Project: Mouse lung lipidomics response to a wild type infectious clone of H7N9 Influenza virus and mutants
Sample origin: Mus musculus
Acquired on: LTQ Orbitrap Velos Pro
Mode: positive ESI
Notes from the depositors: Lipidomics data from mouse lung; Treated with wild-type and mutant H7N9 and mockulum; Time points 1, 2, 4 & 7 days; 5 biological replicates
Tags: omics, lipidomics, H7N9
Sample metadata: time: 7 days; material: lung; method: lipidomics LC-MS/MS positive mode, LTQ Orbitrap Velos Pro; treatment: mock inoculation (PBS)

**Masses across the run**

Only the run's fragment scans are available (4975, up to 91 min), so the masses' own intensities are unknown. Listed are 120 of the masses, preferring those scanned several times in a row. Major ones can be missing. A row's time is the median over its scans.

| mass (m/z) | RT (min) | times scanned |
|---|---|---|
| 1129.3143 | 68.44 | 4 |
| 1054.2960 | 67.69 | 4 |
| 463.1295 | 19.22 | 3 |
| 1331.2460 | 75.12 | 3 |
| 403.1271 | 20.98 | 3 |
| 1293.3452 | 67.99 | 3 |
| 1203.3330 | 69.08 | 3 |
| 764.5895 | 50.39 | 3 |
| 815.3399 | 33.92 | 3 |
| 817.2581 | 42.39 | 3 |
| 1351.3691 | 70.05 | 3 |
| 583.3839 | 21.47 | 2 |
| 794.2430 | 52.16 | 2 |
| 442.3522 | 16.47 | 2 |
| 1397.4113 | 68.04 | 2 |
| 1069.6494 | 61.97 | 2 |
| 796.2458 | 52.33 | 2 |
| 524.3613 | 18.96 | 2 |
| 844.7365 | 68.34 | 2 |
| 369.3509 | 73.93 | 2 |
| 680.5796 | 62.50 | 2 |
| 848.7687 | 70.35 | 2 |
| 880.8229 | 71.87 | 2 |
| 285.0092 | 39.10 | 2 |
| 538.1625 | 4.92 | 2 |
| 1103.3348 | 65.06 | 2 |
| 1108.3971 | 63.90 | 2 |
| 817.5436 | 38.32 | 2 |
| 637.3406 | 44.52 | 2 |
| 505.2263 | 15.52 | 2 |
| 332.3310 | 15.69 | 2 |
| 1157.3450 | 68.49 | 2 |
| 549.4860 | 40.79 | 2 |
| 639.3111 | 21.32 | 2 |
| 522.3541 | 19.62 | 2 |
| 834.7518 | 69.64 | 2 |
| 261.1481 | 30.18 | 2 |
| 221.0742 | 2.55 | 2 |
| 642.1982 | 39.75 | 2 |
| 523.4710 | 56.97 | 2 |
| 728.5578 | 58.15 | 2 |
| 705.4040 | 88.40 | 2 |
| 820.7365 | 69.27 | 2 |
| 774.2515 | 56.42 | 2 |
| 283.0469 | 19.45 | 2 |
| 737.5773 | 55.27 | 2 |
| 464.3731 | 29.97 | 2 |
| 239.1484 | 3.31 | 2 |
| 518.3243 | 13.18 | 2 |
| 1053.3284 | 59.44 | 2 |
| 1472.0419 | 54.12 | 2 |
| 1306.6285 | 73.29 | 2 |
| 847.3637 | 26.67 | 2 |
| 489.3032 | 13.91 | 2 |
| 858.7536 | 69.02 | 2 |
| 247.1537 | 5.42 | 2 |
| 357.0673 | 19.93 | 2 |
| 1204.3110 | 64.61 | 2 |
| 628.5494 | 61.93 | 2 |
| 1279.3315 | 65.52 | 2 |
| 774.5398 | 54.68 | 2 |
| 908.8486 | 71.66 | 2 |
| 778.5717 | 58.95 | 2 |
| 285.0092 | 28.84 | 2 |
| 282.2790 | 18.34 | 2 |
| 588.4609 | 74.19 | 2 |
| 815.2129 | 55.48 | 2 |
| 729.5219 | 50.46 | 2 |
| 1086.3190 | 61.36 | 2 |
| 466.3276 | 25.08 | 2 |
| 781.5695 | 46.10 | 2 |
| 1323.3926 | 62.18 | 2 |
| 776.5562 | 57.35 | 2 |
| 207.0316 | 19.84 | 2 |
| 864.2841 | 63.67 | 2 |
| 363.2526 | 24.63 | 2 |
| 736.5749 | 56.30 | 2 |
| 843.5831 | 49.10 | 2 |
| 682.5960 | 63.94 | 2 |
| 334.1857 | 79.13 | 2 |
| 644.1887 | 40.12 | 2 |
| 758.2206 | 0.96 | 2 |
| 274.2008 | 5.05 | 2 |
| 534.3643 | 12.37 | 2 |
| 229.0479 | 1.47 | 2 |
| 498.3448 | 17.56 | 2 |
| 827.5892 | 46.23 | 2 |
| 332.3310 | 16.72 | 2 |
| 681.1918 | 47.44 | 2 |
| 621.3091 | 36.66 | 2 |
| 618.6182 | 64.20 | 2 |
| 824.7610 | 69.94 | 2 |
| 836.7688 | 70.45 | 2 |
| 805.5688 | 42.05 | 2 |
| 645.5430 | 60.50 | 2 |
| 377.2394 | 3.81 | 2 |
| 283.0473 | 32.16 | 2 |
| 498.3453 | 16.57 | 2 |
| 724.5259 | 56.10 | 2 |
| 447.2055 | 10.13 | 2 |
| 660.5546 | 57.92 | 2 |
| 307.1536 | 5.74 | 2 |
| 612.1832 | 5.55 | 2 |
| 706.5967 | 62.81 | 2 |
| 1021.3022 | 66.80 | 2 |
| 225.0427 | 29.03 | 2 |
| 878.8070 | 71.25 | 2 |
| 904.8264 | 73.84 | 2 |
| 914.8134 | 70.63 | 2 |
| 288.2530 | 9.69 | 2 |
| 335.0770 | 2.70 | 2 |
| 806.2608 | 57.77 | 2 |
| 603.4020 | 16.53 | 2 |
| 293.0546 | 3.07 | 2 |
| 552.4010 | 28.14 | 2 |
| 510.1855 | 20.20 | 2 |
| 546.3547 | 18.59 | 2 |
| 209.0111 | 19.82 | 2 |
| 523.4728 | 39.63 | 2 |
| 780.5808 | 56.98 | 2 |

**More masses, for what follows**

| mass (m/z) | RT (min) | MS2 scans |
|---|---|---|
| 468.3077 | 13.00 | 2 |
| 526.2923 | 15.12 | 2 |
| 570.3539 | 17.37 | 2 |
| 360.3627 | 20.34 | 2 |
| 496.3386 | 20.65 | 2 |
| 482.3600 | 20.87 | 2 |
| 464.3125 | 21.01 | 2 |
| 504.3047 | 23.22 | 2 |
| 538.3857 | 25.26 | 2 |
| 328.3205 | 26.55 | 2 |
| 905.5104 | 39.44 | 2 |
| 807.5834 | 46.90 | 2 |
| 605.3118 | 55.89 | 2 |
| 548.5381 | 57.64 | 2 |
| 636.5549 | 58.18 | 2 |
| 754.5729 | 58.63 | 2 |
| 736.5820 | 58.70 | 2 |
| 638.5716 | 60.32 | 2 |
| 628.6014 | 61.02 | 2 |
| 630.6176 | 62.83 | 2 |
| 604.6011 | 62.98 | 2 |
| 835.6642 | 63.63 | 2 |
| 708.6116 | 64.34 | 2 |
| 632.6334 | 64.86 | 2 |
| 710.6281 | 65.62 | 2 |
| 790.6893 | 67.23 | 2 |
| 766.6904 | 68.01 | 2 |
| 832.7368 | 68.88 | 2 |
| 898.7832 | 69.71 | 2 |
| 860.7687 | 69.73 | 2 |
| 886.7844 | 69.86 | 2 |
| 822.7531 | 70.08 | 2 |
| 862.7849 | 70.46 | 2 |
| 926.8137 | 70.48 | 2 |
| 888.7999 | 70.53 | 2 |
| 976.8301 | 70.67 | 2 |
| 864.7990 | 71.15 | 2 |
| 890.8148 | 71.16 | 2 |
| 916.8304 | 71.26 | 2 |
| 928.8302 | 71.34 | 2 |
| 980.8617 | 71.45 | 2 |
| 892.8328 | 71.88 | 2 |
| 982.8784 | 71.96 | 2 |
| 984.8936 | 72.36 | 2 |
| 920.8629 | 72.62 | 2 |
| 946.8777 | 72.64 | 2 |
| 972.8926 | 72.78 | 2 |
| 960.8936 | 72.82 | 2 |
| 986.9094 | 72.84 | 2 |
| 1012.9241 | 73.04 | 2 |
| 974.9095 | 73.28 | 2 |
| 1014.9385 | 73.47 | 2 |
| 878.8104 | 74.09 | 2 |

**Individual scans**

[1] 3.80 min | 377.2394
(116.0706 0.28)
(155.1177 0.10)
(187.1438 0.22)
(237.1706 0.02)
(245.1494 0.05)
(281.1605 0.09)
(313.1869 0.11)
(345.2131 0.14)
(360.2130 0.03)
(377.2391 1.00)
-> Tentatively COC(=O)NCCCNCCCCN(CCCNC(=O)OC)C(=O)OC (C16H32N4O6, [M+H]+).
Ranked candidates for C16H32N4O6 [M+H]+:
- 70% COC(=O)NCCCNCCCCN(CCCNC(=O)OC)C(=O)OC
- 30% other
Peaks:
- 116.0706 C5H10NO2+
- 155.1177 C8H15N2O+
- 187.1438 C9H19N2O2+
- 237.1706 C11H25O5+
- 245.1494 C11H21N2O4+
- 281.1605 C13H21N4O3+
- 313.1869 C14H25N4O4+
- 345.2131 C15H29N4O5+
- 360.2130 C16H30N3O6+
- 377.2391 C16H33N4O6+ precursor

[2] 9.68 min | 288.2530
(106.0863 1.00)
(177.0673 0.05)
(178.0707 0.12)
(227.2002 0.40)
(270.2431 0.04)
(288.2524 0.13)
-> Likely Lauryl diethanolamide, CCCCCCCCCCCC(=O)N(CCO)CCO or a close isomer (C16H33NO3, [M+H]+). Class: Fatty Acyls.
Ranked candidates for C16H33NO3 [M+H]+:
- 43% Lauryl diethanolamide, CCCCCCCCCCCC(=O)N(CCO)CCO
- 57% other
Peaks:
- 106.0863 C4H12NO2+
- 227.2002 C14H27O2+
- 270.2431 C16H32NO2+
- 288.2524 C16H34NO3+ precursor

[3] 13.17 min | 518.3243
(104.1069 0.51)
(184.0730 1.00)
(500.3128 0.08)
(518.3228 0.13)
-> Fragments are those of a lysophosphatidylcholine. Mass fits LPC 18:3, C26H48NO7P, as [M+H]+.
Peaks:
- 104.1069 C5H14NO+
- 184.0730 C5H15NO4P+
- 500.3128 C26H47NO6P+
- 518.3228 C26H49NO7P+ precursor

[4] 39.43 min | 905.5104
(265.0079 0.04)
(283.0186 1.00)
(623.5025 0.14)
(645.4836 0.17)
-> [M+Na]+ of PI 38:6, C47H79O13P.
Peaks:
- 265.0079 C6H11NaO8P+
- 283.0186 C6H13NaO9P+

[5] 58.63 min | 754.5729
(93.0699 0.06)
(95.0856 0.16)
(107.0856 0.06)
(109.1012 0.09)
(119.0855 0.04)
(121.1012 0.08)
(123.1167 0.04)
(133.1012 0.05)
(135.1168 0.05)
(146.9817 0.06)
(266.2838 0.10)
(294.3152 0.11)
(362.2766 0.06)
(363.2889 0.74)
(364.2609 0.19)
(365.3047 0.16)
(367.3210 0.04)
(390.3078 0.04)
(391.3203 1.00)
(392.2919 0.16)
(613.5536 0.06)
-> [M+H]+ of PE O-38:4, C43H80NO7P.
Peaks:
- 93.0699 C7H9+
- 95.0856 C7H11+
- 107.0856 C8H11+
- 109.1012 C8H13+
- 119.0855 C9H11+
- 121.1012 C9H13+
- 123.1167 C9H15+
- 133.1012 C10H13+
- 135.1168 C10H15+
- 266.2838 C18H36N+
- 294.3152 C20H40N+
- 363.2889 C23H39O3+
- 364.2609 C18H39NO4P+
- 365.3047 C23H41O3+
- 367.3210 C23H43O3+
- 391.3203 C25H43O3+
- 392.2919 C20H43NO4P+
- 613.5536 C41H73O3+

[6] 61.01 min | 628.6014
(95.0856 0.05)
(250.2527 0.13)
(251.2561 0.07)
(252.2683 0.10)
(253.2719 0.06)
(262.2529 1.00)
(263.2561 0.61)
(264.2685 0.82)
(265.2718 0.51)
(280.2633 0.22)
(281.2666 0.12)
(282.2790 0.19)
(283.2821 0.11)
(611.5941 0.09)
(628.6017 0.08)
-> [M+H-H2O]+ of Cer 42:3;O2, C42H79NO3 (rule-based lipid annotation). Only the total of carbons and double bonds is known.
Peaks:
- 95.0856 C7H11+
- 250.2527 C17H32N+
- 252.2683 C17H34N+
- 262.2529 C18H32N+
- 264.2685 C18H34N+
- 280.2633 C18H34NO+
- 282.2790 C18H36NO+
- 628.6017 C42H78NO2+ precursor

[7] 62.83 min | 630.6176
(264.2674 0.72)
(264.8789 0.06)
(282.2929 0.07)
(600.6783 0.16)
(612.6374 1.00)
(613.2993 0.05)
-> Cer 18:1;O2/24:1, C42H81NO3, [M+H-H2O]+; ceramide by its class-specific fragments. Double-bond positions are not determined.
Peaks:
- 264.2674 C18H34N+

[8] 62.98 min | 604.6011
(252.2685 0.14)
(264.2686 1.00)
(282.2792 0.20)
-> [M+H-H2O]+ of Cer 18:1;O2/22:0, C40H79NO3 (rule-based lipid annotation). Double-bond positions are not determined.
Peaks:
- 252.2685 C17H34N+
- 264.2686 C18H34N+
- 282.2792 C18H36NO+

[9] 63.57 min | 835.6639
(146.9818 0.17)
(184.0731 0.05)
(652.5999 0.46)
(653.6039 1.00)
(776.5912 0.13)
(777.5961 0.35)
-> [M+Na]+ of SM 42:2;O2, C47H93N2O6P.
Peaks:
- 146.9818 C2H5NaO4P+
- 776.5912 C44H84NNaO6P+

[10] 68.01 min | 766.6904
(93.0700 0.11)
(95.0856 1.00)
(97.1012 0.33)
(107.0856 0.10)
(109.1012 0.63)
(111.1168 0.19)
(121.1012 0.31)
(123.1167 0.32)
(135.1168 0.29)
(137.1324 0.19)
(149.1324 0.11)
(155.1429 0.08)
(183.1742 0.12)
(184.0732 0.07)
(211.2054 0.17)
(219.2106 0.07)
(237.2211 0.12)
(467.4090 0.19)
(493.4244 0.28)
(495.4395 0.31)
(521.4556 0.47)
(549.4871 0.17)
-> triacylglycerol; TG 44:1; C47H88O6; [M+NH4]+. Only the total of carbons and double bonds is known.
Peaks:
- 93.0700 C7H9+
- 95.0856 C7H11+
- 97.1012 C7H13+
- 107.0856 C8H11+
- 109.1012 C8H13+
- 111.1168 C8H15+
- 121.1012 C9H13+
- 123.1167 C9H15+
- 135.1168 C10H15+
- 137.1324 C10H17+
- 149.1324 C11H17+
- 155.1429 C10H19O+
- 183.1742 C12H23O+
- 211.2054 C14H27O+
- 219.2106 C16H27+
- 237.2211 C16H29O+
- 467.4090 C29H55O4+
- 493.4244 C31H57O4+
- 495.4395 C31H59O4+
- 521.4556 C33H61O4+
- 549.4871 C35H65O4+

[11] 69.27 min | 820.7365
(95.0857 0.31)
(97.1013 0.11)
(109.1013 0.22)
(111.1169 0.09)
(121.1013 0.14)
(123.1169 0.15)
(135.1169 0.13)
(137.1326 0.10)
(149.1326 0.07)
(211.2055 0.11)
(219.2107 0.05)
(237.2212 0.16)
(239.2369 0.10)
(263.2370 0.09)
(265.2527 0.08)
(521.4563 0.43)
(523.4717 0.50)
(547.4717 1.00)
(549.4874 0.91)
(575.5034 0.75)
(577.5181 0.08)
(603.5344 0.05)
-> Level 3: TG 48:2 | C51H94O6 | [M+NH4]+. Sum composition; the individual chains are not resolved.
Peaks:
- 95.0857 C7H11+
- 97.1013 C7H13+
- 109.1013 C8H13+
- 111.1169 C8H15+
- 121.1013 C9H13+
- 123.1169 C9H15+
- 135.1169 C10H15+
- 137.1326 C10H17+
- 149.1326 C11H17+
- 211.2055 C14H27O+
- 219.2107 C16H27+
- 237.2212 C16H29O+
- 239.2369 C16H31O+
- 263.2370 C18H31O+
- 265.2527 C18H33O+
- 521.4563 C33H61O4+
- 523.4717 C33H63O4+
- 547.4717 C35H63O4+
- 549.4874 C35H65O4+
- 575.5034 C37H67O4+
- 577.5181 C37H69O4+
- 603.5344 C39H71O4+

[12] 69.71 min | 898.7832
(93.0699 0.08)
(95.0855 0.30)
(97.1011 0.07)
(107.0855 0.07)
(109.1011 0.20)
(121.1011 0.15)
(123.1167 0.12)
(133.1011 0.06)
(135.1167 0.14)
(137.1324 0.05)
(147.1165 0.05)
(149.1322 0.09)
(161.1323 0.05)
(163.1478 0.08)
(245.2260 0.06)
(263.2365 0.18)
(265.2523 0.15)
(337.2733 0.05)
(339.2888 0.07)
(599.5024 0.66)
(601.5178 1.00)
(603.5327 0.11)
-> Level 3: TG 54:5 | C57H100O6 | [M+NH4]+. Sum composition; the individual chains are not resolved.
Peaks:
- 93.0699 C7H9+
- 95.0855 C7H11+
- 97.1011 C7H13+
- 107.0855 C8H11+
- 109.1011 C8H13+
- 121.1011 C9H13+
- 123.1167 C9H15+
- 133.1011 C10H13+
- 135.1167 C10H15+
- 137.1324 C10H17+
- 147.1165 C11H15+
- 149.1322 C11H17+
- 161.1323 C12H17+
- 163.1478 C12H19+
- 245.2260 C18H29+
- 263.2365 C18H31O+
- 265.2523 C18H33O+
- 337.2733 C21H37O3+
- 339.2888 C21H39O3+
- 599.5024 C39H67O4+
- 601.5178 C39H69O4+
- 603.5327 C39H71O4+

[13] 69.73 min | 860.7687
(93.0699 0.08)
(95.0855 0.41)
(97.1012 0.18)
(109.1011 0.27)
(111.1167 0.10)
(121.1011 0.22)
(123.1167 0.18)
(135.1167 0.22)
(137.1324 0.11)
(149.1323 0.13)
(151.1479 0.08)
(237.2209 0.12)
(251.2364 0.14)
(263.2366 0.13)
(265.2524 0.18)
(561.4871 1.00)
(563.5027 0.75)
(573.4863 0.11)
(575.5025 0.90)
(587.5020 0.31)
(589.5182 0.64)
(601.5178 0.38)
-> Lipid: TG 51:3 (C54H98O6, [M+NH4]+).
Peaks:
- 93.0699 C7H9+
- 95.0855 C7H11+
- 97.1012 C7H13+
- 109.1011 C8H13+
- 111.1167 C8H15+
- 121.1011 C9H13+
- 123.1167 C9H15+
- 135.1167 C10H15+
- 137.1324 C10H17+
- 149.1323 C11H17+
- 151.1479 C11H19+
- 237.2209 C16H29O+
- 251.2364 C17H31O+
- 263.2366 C18H31O+
- 265.2524 C18H33O+
- 561.4871 C36H65O4+
- 563.5027 C36H67O4+
- 573.4863 C37H65O4+
- 575.5025 C37H67O4+
- 587.5020 C38H67O4+
- 589.5182 C38H69O4+
- 601.5178 C39H69O4+

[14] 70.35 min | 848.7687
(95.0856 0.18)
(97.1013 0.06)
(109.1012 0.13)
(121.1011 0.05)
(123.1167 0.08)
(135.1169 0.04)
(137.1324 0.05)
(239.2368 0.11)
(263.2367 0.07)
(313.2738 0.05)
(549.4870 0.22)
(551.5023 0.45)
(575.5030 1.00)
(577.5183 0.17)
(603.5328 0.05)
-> Lipid: TG 50:2 (C53H98O6, [M+NH4]+).
Peaks:
- 95.0856 C7H11+
- 97.1013 C7H13+
- 109.1012 C8H13+
- 121.1011 C9H13+
- 123.1167 C9H15+
- 135.1169 C10H15+
- 137.1324 C10H17+
- 239.2368 C16H31O+
- 263.2367 C18H31O+
- 313.2738 C19H37O3+
- 549.4870 C35H65O4+
- 551.5023 C35H67O4+
- 575.5030 C37H67O4+
- 577.5183 C37H69O4+
- 603.5328 C39H71O4+

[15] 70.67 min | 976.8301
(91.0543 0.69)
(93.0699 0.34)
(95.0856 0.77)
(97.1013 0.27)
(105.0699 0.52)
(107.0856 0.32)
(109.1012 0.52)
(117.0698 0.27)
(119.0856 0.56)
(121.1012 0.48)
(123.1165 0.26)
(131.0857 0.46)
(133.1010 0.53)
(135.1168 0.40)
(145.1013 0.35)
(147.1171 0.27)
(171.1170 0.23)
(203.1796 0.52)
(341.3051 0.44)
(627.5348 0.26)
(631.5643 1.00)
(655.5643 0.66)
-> Lipid: TG 60:8 (C63H106O6, [M+NH4]+). Only the total of carbons and double bonds is known.
Peaks:
- 91.0543 C7H7+
- 93.0699 C7H9+
- 95.0856 C7H11+
- 97.1013 C7H13+
- 105.0699 C8H9+
- 107.0856 C8H11+
- 109.1012 C8H13+
- 117.0698 C9H9+
- 119.0856 C9H11+
- 121.1012 C9H13+
- 123.1165 C9H15+
- 131.0857 C10H11+
- 133.1010 C10H13+
- 135.1168 C10H15+
- 145.1013 C11H13+
- 147.1171 C11H15+
- 171.1170 C13H15+
- 203.1796 C15H23+
- 341.3051 C21H41O3+
- 627.5348 C41H71O4+
- 631.5643 C41H75O4+
- 655.5643 C43H75O4+

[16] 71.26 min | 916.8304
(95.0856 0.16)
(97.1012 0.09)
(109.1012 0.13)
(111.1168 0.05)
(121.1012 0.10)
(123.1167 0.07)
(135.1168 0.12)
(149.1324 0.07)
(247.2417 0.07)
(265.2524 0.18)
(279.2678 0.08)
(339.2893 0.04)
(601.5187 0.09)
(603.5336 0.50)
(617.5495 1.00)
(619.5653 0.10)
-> triacylglycerol; TG 55:3; C58H106O6; [M+NH4]+.
Peaks:
- 95.0856 C7H11+
- 97.1012 C7H13+
- 109.1012 C8H13+
- 111.1168 C8H15+
- 121.1012 C9H13+
- 123.1167 C9H15+
- 135.1168 C10H15+
- 149.1324 C11H17+
- 247.2417 C18H31+
- 265.2524 C18H33O+
- 279.2678 C19H35O+
- 339.2893 C21H39O3+
- 601.5187 C39H69O4+
- 603.5336 C39H71O4+
- 617.5495 C40H73O4+
- 619.5653 C40H75O4+

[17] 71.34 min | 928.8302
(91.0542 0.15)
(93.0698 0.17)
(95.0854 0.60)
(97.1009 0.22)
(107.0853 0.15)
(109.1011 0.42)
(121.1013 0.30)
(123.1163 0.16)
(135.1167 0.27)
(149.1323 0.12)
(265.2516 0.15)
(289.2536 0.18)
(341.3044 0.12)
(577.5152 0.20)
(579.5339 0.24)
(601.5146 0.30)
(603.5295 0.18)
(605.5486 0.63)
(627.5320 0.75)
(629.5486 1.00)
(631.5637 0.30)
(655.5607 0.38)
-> [M+NH4]+ of TG 56:4, C59H106O6 (rule-based lipid annotation).
Peaks:
- 91.0542 C7H7+
- 93.0698 C7H9+
- 95.0854 C7H11+
- 97.1009 C7H13+
- 107.0853 C8H11+
- 109.1011 C8H13+
- 121.1013 C9H13+
- 123.1163 C9H15+
- 135.1167 C10H15+
- 149.1323 C11H17+
- 265.2516 C18H33O+
- 289.2536 C20H33O+
- 341.3044 C21H41O3+
- 579.5339 C37H71O4+
- 605.5486 C39H73O4+
- 627.5320 C41H71O4+
- 629.5486 C41H73O4+
- 631.5637 C41H75O4+

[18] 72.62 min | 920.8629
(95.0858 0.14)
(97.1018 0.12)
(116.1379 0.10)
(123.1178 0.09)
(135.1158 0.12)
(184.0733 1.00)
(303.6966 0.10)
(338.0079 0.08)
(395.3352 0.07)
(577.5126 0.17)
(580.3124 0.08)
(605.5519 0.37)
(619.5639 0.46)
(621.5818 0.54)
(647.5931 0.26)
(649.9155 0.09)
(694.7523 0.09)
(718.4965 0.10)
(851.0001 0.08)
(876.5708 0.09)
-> triacylglycerol; TG 55:1; C58H110O6; [M+NH4]+.
Peaks:
- 95.0858 C7H11+
- 97.1018 C7H13+
- 605.5519 C39H73O4+
- 619.5639 C40H75O4+
- 621.5818 C40H77O4+

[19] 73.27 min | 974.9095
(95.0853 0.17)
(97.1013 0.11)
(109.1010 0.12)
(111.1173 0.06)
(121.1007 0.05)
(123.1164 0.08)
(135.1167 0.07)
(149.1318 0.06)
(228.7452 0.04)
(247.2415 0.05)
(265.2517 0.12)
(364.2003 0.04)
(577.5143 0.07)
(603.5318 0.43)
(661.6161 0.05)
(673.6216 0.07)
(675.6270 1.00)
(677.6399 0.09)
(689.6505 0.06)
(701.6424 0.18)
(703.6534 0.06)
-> [M+NH4]+ of TG 59:2, C62H116O6 (rule-based lipid annotation).
Peaks:
- 95.0853 C7H11+
- 97.1013 C7H13+
- 109.1010 C8H13+
- 111.1173 C8H15+
- 121.1007 C9H13+
- 123.1164 C9H15+
- 135.1167 C10H15+
- 149.1318 C11H17+
- 247.2415 C18H31+
- 265.2517 C18H33O+
- 603.5318 C39H71O4+
- 675.6270 C44H83O4+
- 701.6424 C46H85O4+

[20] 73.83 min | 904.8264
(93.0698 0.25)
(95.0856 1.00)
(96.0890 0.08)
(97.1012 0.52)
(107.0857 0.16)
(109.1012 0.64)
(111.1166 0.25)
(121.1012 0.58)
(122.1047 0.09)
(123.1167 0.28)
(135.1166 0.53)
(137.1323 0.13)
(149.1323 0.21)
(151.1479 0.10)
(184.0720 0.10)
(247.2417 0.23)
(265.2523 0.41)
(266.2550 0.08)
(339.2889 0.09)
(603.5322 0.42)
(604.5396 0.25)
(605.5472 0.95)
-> Level 3: TG 54:2 | C57H106O6 | [M+NH4]+.
Peaks:
- 93.0698 C7H9+
- 95.0856 C7H11+
- 97.1012 C7H13+
- 107.0857 C8H11+
- 109.1012 C8H13+
- 111.1166 C8H15+
- 121.1012 C9H13+
- 123.1167 C9H15+
- 135.1166 C10H15+
- 137.1323 C10H17+
- 149.1323 C11H17+
- 151.1479 C11H19+
- 247.2417 C18H31+
- 265.2523 C18H33O+
- 339.2889 C21H39O3+
- 603.5322 C39H71O4+
- 604.5396 C39H72O4+•

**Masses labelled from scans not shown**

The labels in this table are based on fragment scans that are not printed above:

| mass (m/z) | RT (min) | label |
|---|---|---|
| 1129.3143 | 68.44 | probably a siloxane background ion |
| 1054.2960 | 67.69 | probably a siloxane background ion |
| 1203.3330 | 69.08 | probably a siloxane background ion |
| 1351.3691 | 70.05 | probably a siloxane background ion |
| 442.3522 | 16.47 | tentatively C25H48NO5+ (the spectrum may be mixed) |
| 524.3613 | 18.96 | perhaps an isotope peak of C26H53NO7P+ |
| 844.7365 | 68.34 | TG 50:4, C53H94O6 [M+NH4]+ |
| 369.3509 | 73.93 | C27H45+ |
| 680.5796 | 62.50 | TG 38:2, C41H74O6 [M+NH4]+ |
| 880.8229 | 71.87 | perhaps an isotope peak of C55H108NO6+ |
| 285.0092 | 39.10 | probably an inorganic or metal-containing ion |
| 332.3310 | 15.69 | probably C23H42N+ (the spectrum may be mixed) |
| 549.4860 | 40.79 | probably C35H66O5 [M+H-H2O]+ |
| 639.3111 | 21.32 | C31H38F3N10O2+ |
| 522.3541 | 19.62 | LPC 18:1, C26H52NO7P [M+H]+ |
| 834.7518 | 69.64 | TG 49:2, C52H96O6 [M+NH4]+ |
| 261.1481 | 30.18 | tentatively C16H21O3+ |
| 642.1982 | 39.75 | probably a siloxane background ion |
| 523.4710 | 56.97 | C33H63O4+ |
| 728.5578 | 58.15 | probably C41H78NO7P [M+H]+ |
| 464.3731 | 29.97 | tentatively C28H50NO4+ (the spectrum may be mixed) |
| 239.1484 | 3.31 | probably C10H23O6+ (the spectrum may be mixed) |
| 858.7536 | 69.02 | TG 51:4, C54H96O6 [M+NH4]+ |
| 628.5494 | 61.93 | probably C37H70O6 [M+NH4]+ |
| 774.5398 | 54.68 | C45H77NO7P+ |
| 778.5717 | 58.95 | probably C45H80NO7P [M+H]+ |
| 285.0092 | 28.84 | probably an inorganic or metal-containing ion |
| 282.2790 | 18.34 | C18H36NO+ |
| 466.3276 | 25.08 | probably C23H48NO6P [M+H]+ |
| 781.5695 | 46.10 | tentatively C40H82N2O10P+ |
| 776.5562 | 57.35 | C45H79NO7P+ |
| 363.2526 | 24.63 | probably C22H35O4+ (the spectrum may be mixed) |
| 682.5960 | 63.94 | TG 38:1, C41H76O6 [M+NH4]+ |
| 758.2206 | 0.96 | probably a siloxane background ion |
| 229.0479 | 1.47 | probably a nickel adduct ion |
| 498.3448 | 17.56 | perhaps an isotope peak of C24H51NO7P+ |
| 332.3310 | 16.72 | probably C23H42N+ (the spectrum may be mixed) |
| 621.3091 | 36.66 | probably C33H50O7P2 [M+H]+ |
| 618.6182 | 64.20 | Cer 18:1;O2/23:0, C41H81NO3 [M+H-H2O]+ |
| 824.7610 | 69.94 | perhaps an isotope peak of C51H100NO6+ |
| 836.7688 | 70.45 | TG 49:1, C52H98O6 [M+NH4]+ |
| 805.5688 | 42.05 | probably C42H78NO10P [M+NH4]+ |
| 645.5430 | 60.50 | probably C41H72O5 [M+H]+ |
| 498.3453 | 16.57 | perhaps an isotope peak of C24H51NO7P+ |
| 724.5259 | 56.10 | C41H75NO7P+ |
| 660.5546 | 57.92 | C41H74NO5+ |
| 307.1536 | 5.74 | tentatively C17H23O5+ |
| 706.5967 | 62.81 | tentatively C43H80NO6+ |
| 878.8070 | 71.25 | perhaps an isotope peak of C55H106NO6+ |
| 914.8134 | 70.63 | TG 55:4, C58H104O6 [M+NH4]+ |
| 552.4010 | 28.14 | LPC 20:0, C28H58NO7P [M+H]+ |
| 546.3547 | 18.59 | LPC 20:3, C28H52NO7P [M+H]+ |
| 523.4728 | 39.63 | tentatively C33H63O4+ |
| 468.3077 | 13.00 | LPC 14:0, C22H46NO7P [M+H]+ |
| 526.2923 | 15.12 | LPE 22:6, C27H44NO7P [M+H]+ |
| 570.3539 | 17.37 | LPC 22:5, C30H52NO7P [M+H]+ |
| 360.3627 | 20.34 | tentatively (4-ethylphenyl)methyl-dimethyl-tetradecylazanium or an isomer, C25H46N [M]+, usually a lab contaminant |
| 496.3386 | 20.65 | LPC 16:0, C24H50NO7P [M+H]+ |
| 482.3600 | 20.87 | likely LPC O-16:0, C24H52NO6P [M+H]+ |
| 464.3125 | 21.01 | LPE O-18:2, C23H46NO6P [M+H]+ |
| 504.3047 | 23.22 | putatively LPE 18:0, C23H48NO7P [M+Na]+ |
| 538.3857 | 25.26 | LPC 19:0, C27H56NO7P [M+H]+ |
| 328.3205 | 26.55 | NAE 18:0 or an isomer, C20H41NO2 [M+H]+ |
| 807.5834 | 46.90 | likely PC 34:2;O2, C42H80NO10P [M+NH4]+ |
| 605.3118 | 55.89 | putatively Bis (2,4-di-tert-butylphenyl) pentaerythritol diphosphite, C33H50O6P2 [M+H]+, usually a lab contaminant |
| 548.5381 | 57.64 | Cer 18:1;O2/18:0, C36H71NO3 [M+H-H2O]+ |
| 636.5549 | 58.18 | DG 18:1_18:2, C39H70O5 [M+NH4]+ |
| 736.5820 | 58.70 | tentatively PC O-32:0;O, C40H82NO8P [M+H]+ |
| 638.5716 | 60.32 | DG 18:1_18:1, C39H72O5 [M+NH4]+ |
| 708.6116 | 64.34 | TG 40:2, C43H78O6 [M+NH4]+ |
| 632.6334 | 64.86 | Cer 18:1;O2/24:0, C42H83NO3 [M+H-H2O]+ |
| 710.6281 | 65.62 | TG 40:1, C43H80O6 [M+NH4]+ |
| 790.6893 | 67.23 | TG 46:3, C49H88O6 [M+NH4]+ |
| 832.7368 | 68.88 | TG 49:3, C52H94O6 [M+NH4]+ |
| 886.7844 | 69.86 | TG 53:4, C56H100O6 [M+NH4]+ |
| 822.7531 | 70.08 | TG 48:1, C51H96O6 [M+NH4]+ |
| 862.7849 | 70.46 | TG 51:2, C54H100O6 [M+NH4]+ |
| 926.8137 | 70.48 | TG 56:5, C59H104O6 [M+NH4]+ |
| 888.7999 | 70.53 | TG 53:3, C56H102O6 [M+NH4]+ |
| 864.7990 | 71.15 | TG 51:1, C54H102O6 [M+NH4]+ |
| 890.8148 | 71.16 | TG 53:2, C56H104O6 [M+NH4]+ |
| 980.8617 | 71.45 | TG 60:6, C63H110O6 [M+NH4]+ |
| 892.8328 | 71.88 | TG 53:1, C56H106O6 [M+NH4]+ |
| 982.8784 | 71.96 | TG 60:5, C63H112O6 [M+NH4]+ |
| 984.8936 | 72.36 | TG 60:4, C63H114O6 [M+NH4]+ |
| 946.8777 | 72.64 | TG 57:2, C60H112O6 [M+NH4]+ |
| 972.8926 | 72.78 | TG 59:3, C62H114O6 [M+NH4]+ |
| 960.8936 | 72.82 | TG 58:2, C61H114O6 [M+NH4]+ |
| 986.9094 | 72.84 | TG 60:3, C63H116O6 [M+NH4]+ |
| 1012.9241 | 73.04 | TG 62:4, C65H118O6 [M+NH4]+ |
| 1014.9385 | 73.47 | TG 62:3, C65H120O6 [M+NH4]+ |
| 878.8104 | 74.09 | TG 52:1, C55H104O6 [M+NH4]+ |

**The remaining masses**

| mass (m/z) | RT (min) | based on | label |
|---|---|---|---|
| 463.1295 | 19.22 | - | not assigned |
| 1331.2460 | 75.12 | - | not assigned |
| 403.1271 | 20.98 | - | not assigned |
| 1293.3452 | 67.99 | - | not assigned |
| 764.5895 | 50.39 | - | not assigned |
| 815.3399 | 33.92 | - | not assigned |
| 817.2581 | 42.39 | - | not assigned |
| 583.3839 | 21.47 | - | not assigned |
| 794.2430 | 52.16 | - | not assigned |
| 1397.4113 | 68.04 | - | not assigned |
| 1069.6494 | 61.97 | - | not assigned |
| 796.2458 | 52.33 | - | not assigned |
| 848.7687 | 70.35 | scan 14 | TG 50:2, C53H98O6 [M+NH4]+ |
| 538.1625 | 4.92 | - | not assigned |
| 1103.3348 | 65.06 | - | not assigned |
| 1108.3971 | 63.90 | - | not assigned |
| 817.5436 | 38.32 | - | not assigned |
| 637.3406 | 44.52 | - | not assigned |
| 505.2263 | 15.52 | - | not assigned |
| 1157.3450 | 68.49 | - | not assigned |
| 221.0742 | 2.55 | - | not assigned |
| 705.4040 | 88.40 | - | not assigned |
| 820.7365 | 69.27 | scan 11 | TG 48:2, C51H94O6 [M+NH4]+ |
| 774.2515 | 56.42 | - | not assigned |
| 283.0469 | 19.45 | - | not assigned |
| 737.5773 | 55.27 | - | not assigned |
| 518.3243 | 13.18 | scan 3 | LPC 18:3, C26H48NO7P [M+H]+ |
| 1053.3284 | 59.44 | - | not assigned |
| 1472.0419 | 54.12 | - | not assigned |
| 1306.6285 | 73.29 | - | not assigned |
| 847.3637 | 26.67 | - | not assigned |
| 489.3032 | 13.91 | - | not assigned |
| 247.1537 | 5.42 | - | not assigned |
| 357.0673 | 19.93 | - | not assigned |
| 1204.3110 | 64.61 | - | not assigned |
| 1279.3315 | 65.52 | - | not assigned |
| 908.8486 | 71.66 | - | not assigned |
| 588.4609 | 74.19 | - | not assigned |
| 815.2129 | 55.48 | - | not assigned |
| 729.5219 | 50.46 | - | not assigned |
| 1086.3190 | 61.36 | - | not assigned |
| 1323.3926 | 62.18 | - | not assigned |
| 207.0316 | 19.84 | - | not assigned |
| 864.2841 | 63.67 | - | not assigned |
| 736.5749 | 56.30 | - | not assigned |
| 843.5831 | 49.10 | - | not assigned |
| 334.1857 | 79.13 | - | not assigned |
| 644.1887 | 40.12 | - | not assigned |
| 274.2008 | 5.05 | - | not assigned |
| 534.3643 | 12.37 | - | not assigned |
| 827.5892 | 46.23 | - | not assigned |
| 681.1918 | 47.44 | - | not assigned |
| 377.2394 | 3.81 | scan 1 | tentatively COC(=O)NCCCNCCCCN(CCCNC(=O)OC)C(=O)OC, C16H32N4O6 [M+H]+ |
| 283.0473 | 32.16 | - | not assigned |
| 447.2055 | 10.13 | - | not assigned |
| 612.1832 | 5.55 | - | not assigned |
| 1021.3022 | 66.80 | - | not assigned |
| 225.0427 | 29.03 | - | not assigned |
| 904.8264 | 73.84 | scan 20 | TG 54:2, C57H106O6 [M+NH4]+ |
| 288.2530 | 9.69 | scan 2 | likely Lauryl diethanolamide or an isomer, C16H33NO3 [M+H]+, usually a lab contaminant |
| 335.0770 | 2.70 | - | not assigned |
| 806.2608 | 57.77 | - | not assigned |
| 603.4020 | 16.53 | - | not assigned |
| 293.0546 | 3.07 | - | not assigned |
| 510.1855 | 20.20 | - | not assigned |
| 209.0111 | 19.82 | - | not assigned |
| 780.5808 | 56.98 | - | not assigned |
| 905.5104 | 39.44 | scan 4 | PI 38:6, C47H79O13P [M+Na]+ |
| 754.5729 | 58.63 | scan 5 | PE O-38:4, C43H80NO7P [M+H]+ |
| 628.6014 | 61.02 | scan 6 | Cer 42:3;O2, C42H79NO3 [M+H-H2O]+ |
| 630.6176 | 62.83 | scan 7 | Cer 18:1;O2/24:1, C42H81NO3 [M+H-H2O]+ |
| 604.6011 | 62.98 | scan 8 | Cer 18:1;O2/22:0, C40H79NO3 [M+H-H2O]+ |
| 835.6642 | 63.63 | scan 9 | SM 42:2;O2, C47H93N2O6P [M+Na]+ |
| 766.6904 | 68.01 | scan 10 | TG 44:1, C47H88O6 [M+NH4]+ |
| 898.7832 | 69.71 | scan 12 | TG 54:5, C57H100O6 [M+NH4]+ |
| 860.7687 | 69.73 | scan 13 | TG 51:3, C54H98O6 [M+NH4]+ |
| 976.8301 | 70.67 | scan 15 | TG 60:8, C63H106O6 [M+NH4]+ |
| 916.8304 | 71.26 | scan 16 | TG 55:3, C58H106O6 [M+NH4]+ |
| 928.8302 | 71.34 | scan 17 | TG 56:4, C59H106O6 [M+NH4]+ |
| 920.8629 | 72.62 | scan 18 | TG 55:1, C58H110O6 [M+NH4]+ |
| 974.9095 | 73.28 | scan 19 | TG 59:2, C62H116O6 [M+NH4]+ |

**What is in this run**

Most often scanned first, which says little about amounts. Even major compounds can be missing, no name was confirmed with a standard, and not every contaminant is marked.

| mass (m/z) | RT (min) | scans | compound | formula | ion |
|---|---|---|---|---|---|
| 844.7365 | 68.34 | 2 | TG 50:4 | C53H94O6 | [M+NH4]+ |
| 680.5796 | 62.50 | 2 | TG 38:2 | C41H74O6 | [M+NH4]+ |
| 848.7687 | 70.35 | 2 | TG 50:2 | C53H98O6 | [M+NH4]+ |
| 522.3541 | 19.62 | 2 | LPC 18:1 | C26H52NO7P | [M+H]+ |
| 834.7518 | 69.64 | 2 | TG 49:2 | C52H96O6 | [M+NH4]+ |
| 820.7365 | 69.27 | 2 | TG 48:2 | C51H94O6 | [M+NH4]+ |
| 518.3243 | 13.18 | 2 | LPC 18:3 | C26H48NO7P | [M+H]+ |
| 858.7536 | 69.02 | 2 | TG 51:4 | C54H96O6 | [M+NH4]+ |
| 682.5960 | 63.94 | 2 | TG 38:1 | C41H76O6 | [M+NH4]+ |
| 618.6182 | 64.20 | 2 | Cer 18:1;O2/23:0 | C41H81NO3 | [M+H-H2O]+ |
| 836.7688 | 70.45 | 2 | TG 49:1 | C52H98O6 | [M+NH4]+ |
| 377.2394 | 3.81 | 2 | tentatively COC(=O)NCCCNCCCCN(CCCNC(=O)OC)C(=O)OC | C16H32N4O6 | [M+H]+ |
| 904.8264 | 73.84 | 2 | TG 54:2 | C57H106O6 | [M+NH4]+ |
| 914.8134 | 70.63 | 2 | TG 55:4 | C58H104O6 | [M+NH4]+ |
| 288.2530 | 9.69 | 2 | likely Lauryl diethanolamide or an isomer, usually a lab contaminant | C16H33NO3 | [M+H]+ |
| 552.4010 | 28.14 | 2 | LPC 20:0 | C28H58NO7P | [M+H]+ |
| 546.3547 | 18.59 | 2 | LPC 20:3 | C28H52NO7P | [M+H]+ |
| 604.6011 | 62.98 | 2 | Cer 18:1;O2/22:0 | C40H79NO3 | [M+H-H2O]+ |
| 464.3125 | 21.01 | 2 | LPE O-18:2 | C23H46NO6P | [M+H]+ |
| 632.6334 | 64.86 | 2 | Cer 18:1;O2/24:0 | C42H83NO3 | [M+H-H2O]+ |
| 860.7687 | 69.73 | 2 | TG 51:3 | C54H98O6 | [M+NH4]+ |
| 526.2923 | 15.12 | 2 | LPE 22:6 | C27H44NO7P | [M+H]+ |
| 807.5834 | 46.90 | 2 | likely PC 34:2;O2 | C42H80NO10P | [M+NH4]+ |
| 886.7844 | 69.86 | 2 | TG 53:4 | C56H100O6 | [M+NH4]+ |
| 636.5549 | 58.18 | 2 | DG 18:1_18:2 | C39H70O5 | [M+NH4]+ |
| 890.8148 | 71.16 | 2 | TG 53:2 | C56H104O6 | [M+NH4]+ |
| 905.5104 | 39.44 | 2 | PI 38:6 | C47H79O13P | [M+Na]+ |
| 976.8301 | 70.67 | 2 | TG 60:8 | C63H106O6 | [M+NH4]+ |
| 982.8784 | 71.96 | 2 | TG 60:5 | C63H112O6 | [M+NH4]+ |
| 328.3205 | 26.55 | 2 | NAE 18:0 or an isomer | C20H41NO2 | [M+H]+ |
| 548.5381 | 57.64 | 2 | Cer 18:1;O2/18:0 | C36H71NO3 | [M+H-H2O]+ |
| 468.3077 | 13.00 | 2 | LPC 14:0 | C22H46NO7P | [M+H]+ |
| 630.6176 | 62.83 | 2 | Cer 18:1;O2/24:1 | C42H81NO3 | [M+H-H2O]+ |
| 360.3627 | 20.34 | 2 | tentatively (4-ethylphenyl)methyl-dimethyl-tetradecylazanium or an isomer, usually a lab contaminant | C25H46N | [M]+ |
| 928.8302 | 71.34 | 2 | TG 56:4 | C59H106O6 | [M+NH4]+ |
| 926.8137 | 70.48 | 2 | TG 56:5 | C59H104O6 | [M+NH4]+ |
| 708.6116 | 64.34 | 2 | TG 40:2 | C43H78O6 | [M+NH4]+ |
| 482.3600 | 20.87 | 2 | likely LPC O-16:0 | C24H52NO6P | [M+H]+ |
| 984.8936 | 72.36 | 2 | TG 60:4 | C63H114O6 | [M+NH4]+ |
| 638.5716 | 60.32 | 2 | DG 18:1_18:1 | C39H72O5 | [M+NH4]+ |
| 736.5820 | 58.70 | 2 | tentatively PC O-32:0;O | C40H82NO8P | [M+H]+ |
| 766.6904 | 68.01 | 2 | TG 44:1 | C47H88O6 | [M+NH4]+ |
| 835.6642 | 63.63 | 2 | SM 42:2;O2 | C47H93N2O6P | [M+Na]+ |
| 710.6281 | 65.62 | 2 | TG 40:1 | C43H80O6 | [M+NH4]+ |
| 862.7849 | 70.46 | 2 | TG 51:2 | C54H100O6 | [M+NH4]+ |
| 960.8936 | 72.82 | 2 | TG 58:2 | C61H114O6 | [M+NH4]+ |
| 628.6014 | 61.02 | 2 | Cer 42:3;O2 | C42H79NO3 | [M+H-H2O]+ |
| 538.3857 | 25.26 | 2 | LPC 19:0 | C27H56NO7P | [M+H]+ |
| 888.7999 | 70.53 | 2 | TG 53:3 | C56H102O6 | [M+NH4]+ |
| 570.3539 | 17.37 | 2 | LPC 22:5 | C30H52NO7P | [M+H]+ |
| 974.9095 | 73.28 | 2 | TG 59:2 | C62H116O6 | [M+NH4]+ |
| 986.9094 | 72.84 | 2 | TG 60:3 | C63H116O6 | [M+NH4]+ |
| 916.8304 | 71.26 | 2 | TG 55:3 | C58H106O6 | [M+NH4]+ |
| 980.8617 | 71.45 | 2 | TG 60:6 | C63H110O6 | [M+NH4]+ |
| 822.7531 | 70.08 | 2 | TG 48:1 | C51H96O6 | [M+NH4]+ |
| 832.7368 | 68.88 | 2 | TG 49:3 | C52H94O6 | [M+NH4]+ |
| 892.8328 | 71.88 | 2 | TG 53:1 | C56H106O6 | [M+NH4]+ |
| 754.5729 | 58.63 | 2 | PE O-38:4 | C43H80NO7P | [M+H]+ |
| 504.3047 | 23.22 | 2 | putatively LPE 18:0 | C23H48NO7P | [M+Na]+ |
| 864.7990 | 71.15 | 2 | TG 51:1 | C54H102O6 | [M+NH4]+ |
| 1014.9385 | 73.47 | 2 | TG 62:3 | C65H120O6 | [M+NH4]+ |
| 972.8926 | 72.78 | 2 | TG 59:3 | C62H114O6 | [M+NH4]+ |
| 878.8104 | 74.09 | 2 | TG 52:1 | C55H104O6 | [M+NH4]+ |
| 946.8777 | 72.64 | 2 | TG 57:2 | C60H112O6 | [M+NH4]+ |
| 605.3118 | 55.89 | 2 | putatively Bis (2,4-di-tert-butylphenyl) pentaerythritol diphosphite, usually a lab contaminant | C33H50O6P2 | [M+H]+ |
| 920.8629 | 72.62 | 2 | TG 55:1 | C58H110O6 | [M+NH4]+ |
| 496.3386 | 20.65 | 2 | LPC 16:0 | C24H50NO7P | [M+H]+ |
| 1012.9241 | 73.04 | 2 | TG 62:4 | C65H118O6 | [M+NH4]+ |
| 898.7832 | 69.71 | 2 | TG 54:5 | C57H100O6 | [M+NH4]+ |
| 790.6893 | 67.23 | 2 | TG 46:3 | C49H88O6 | [M+NH4]+ |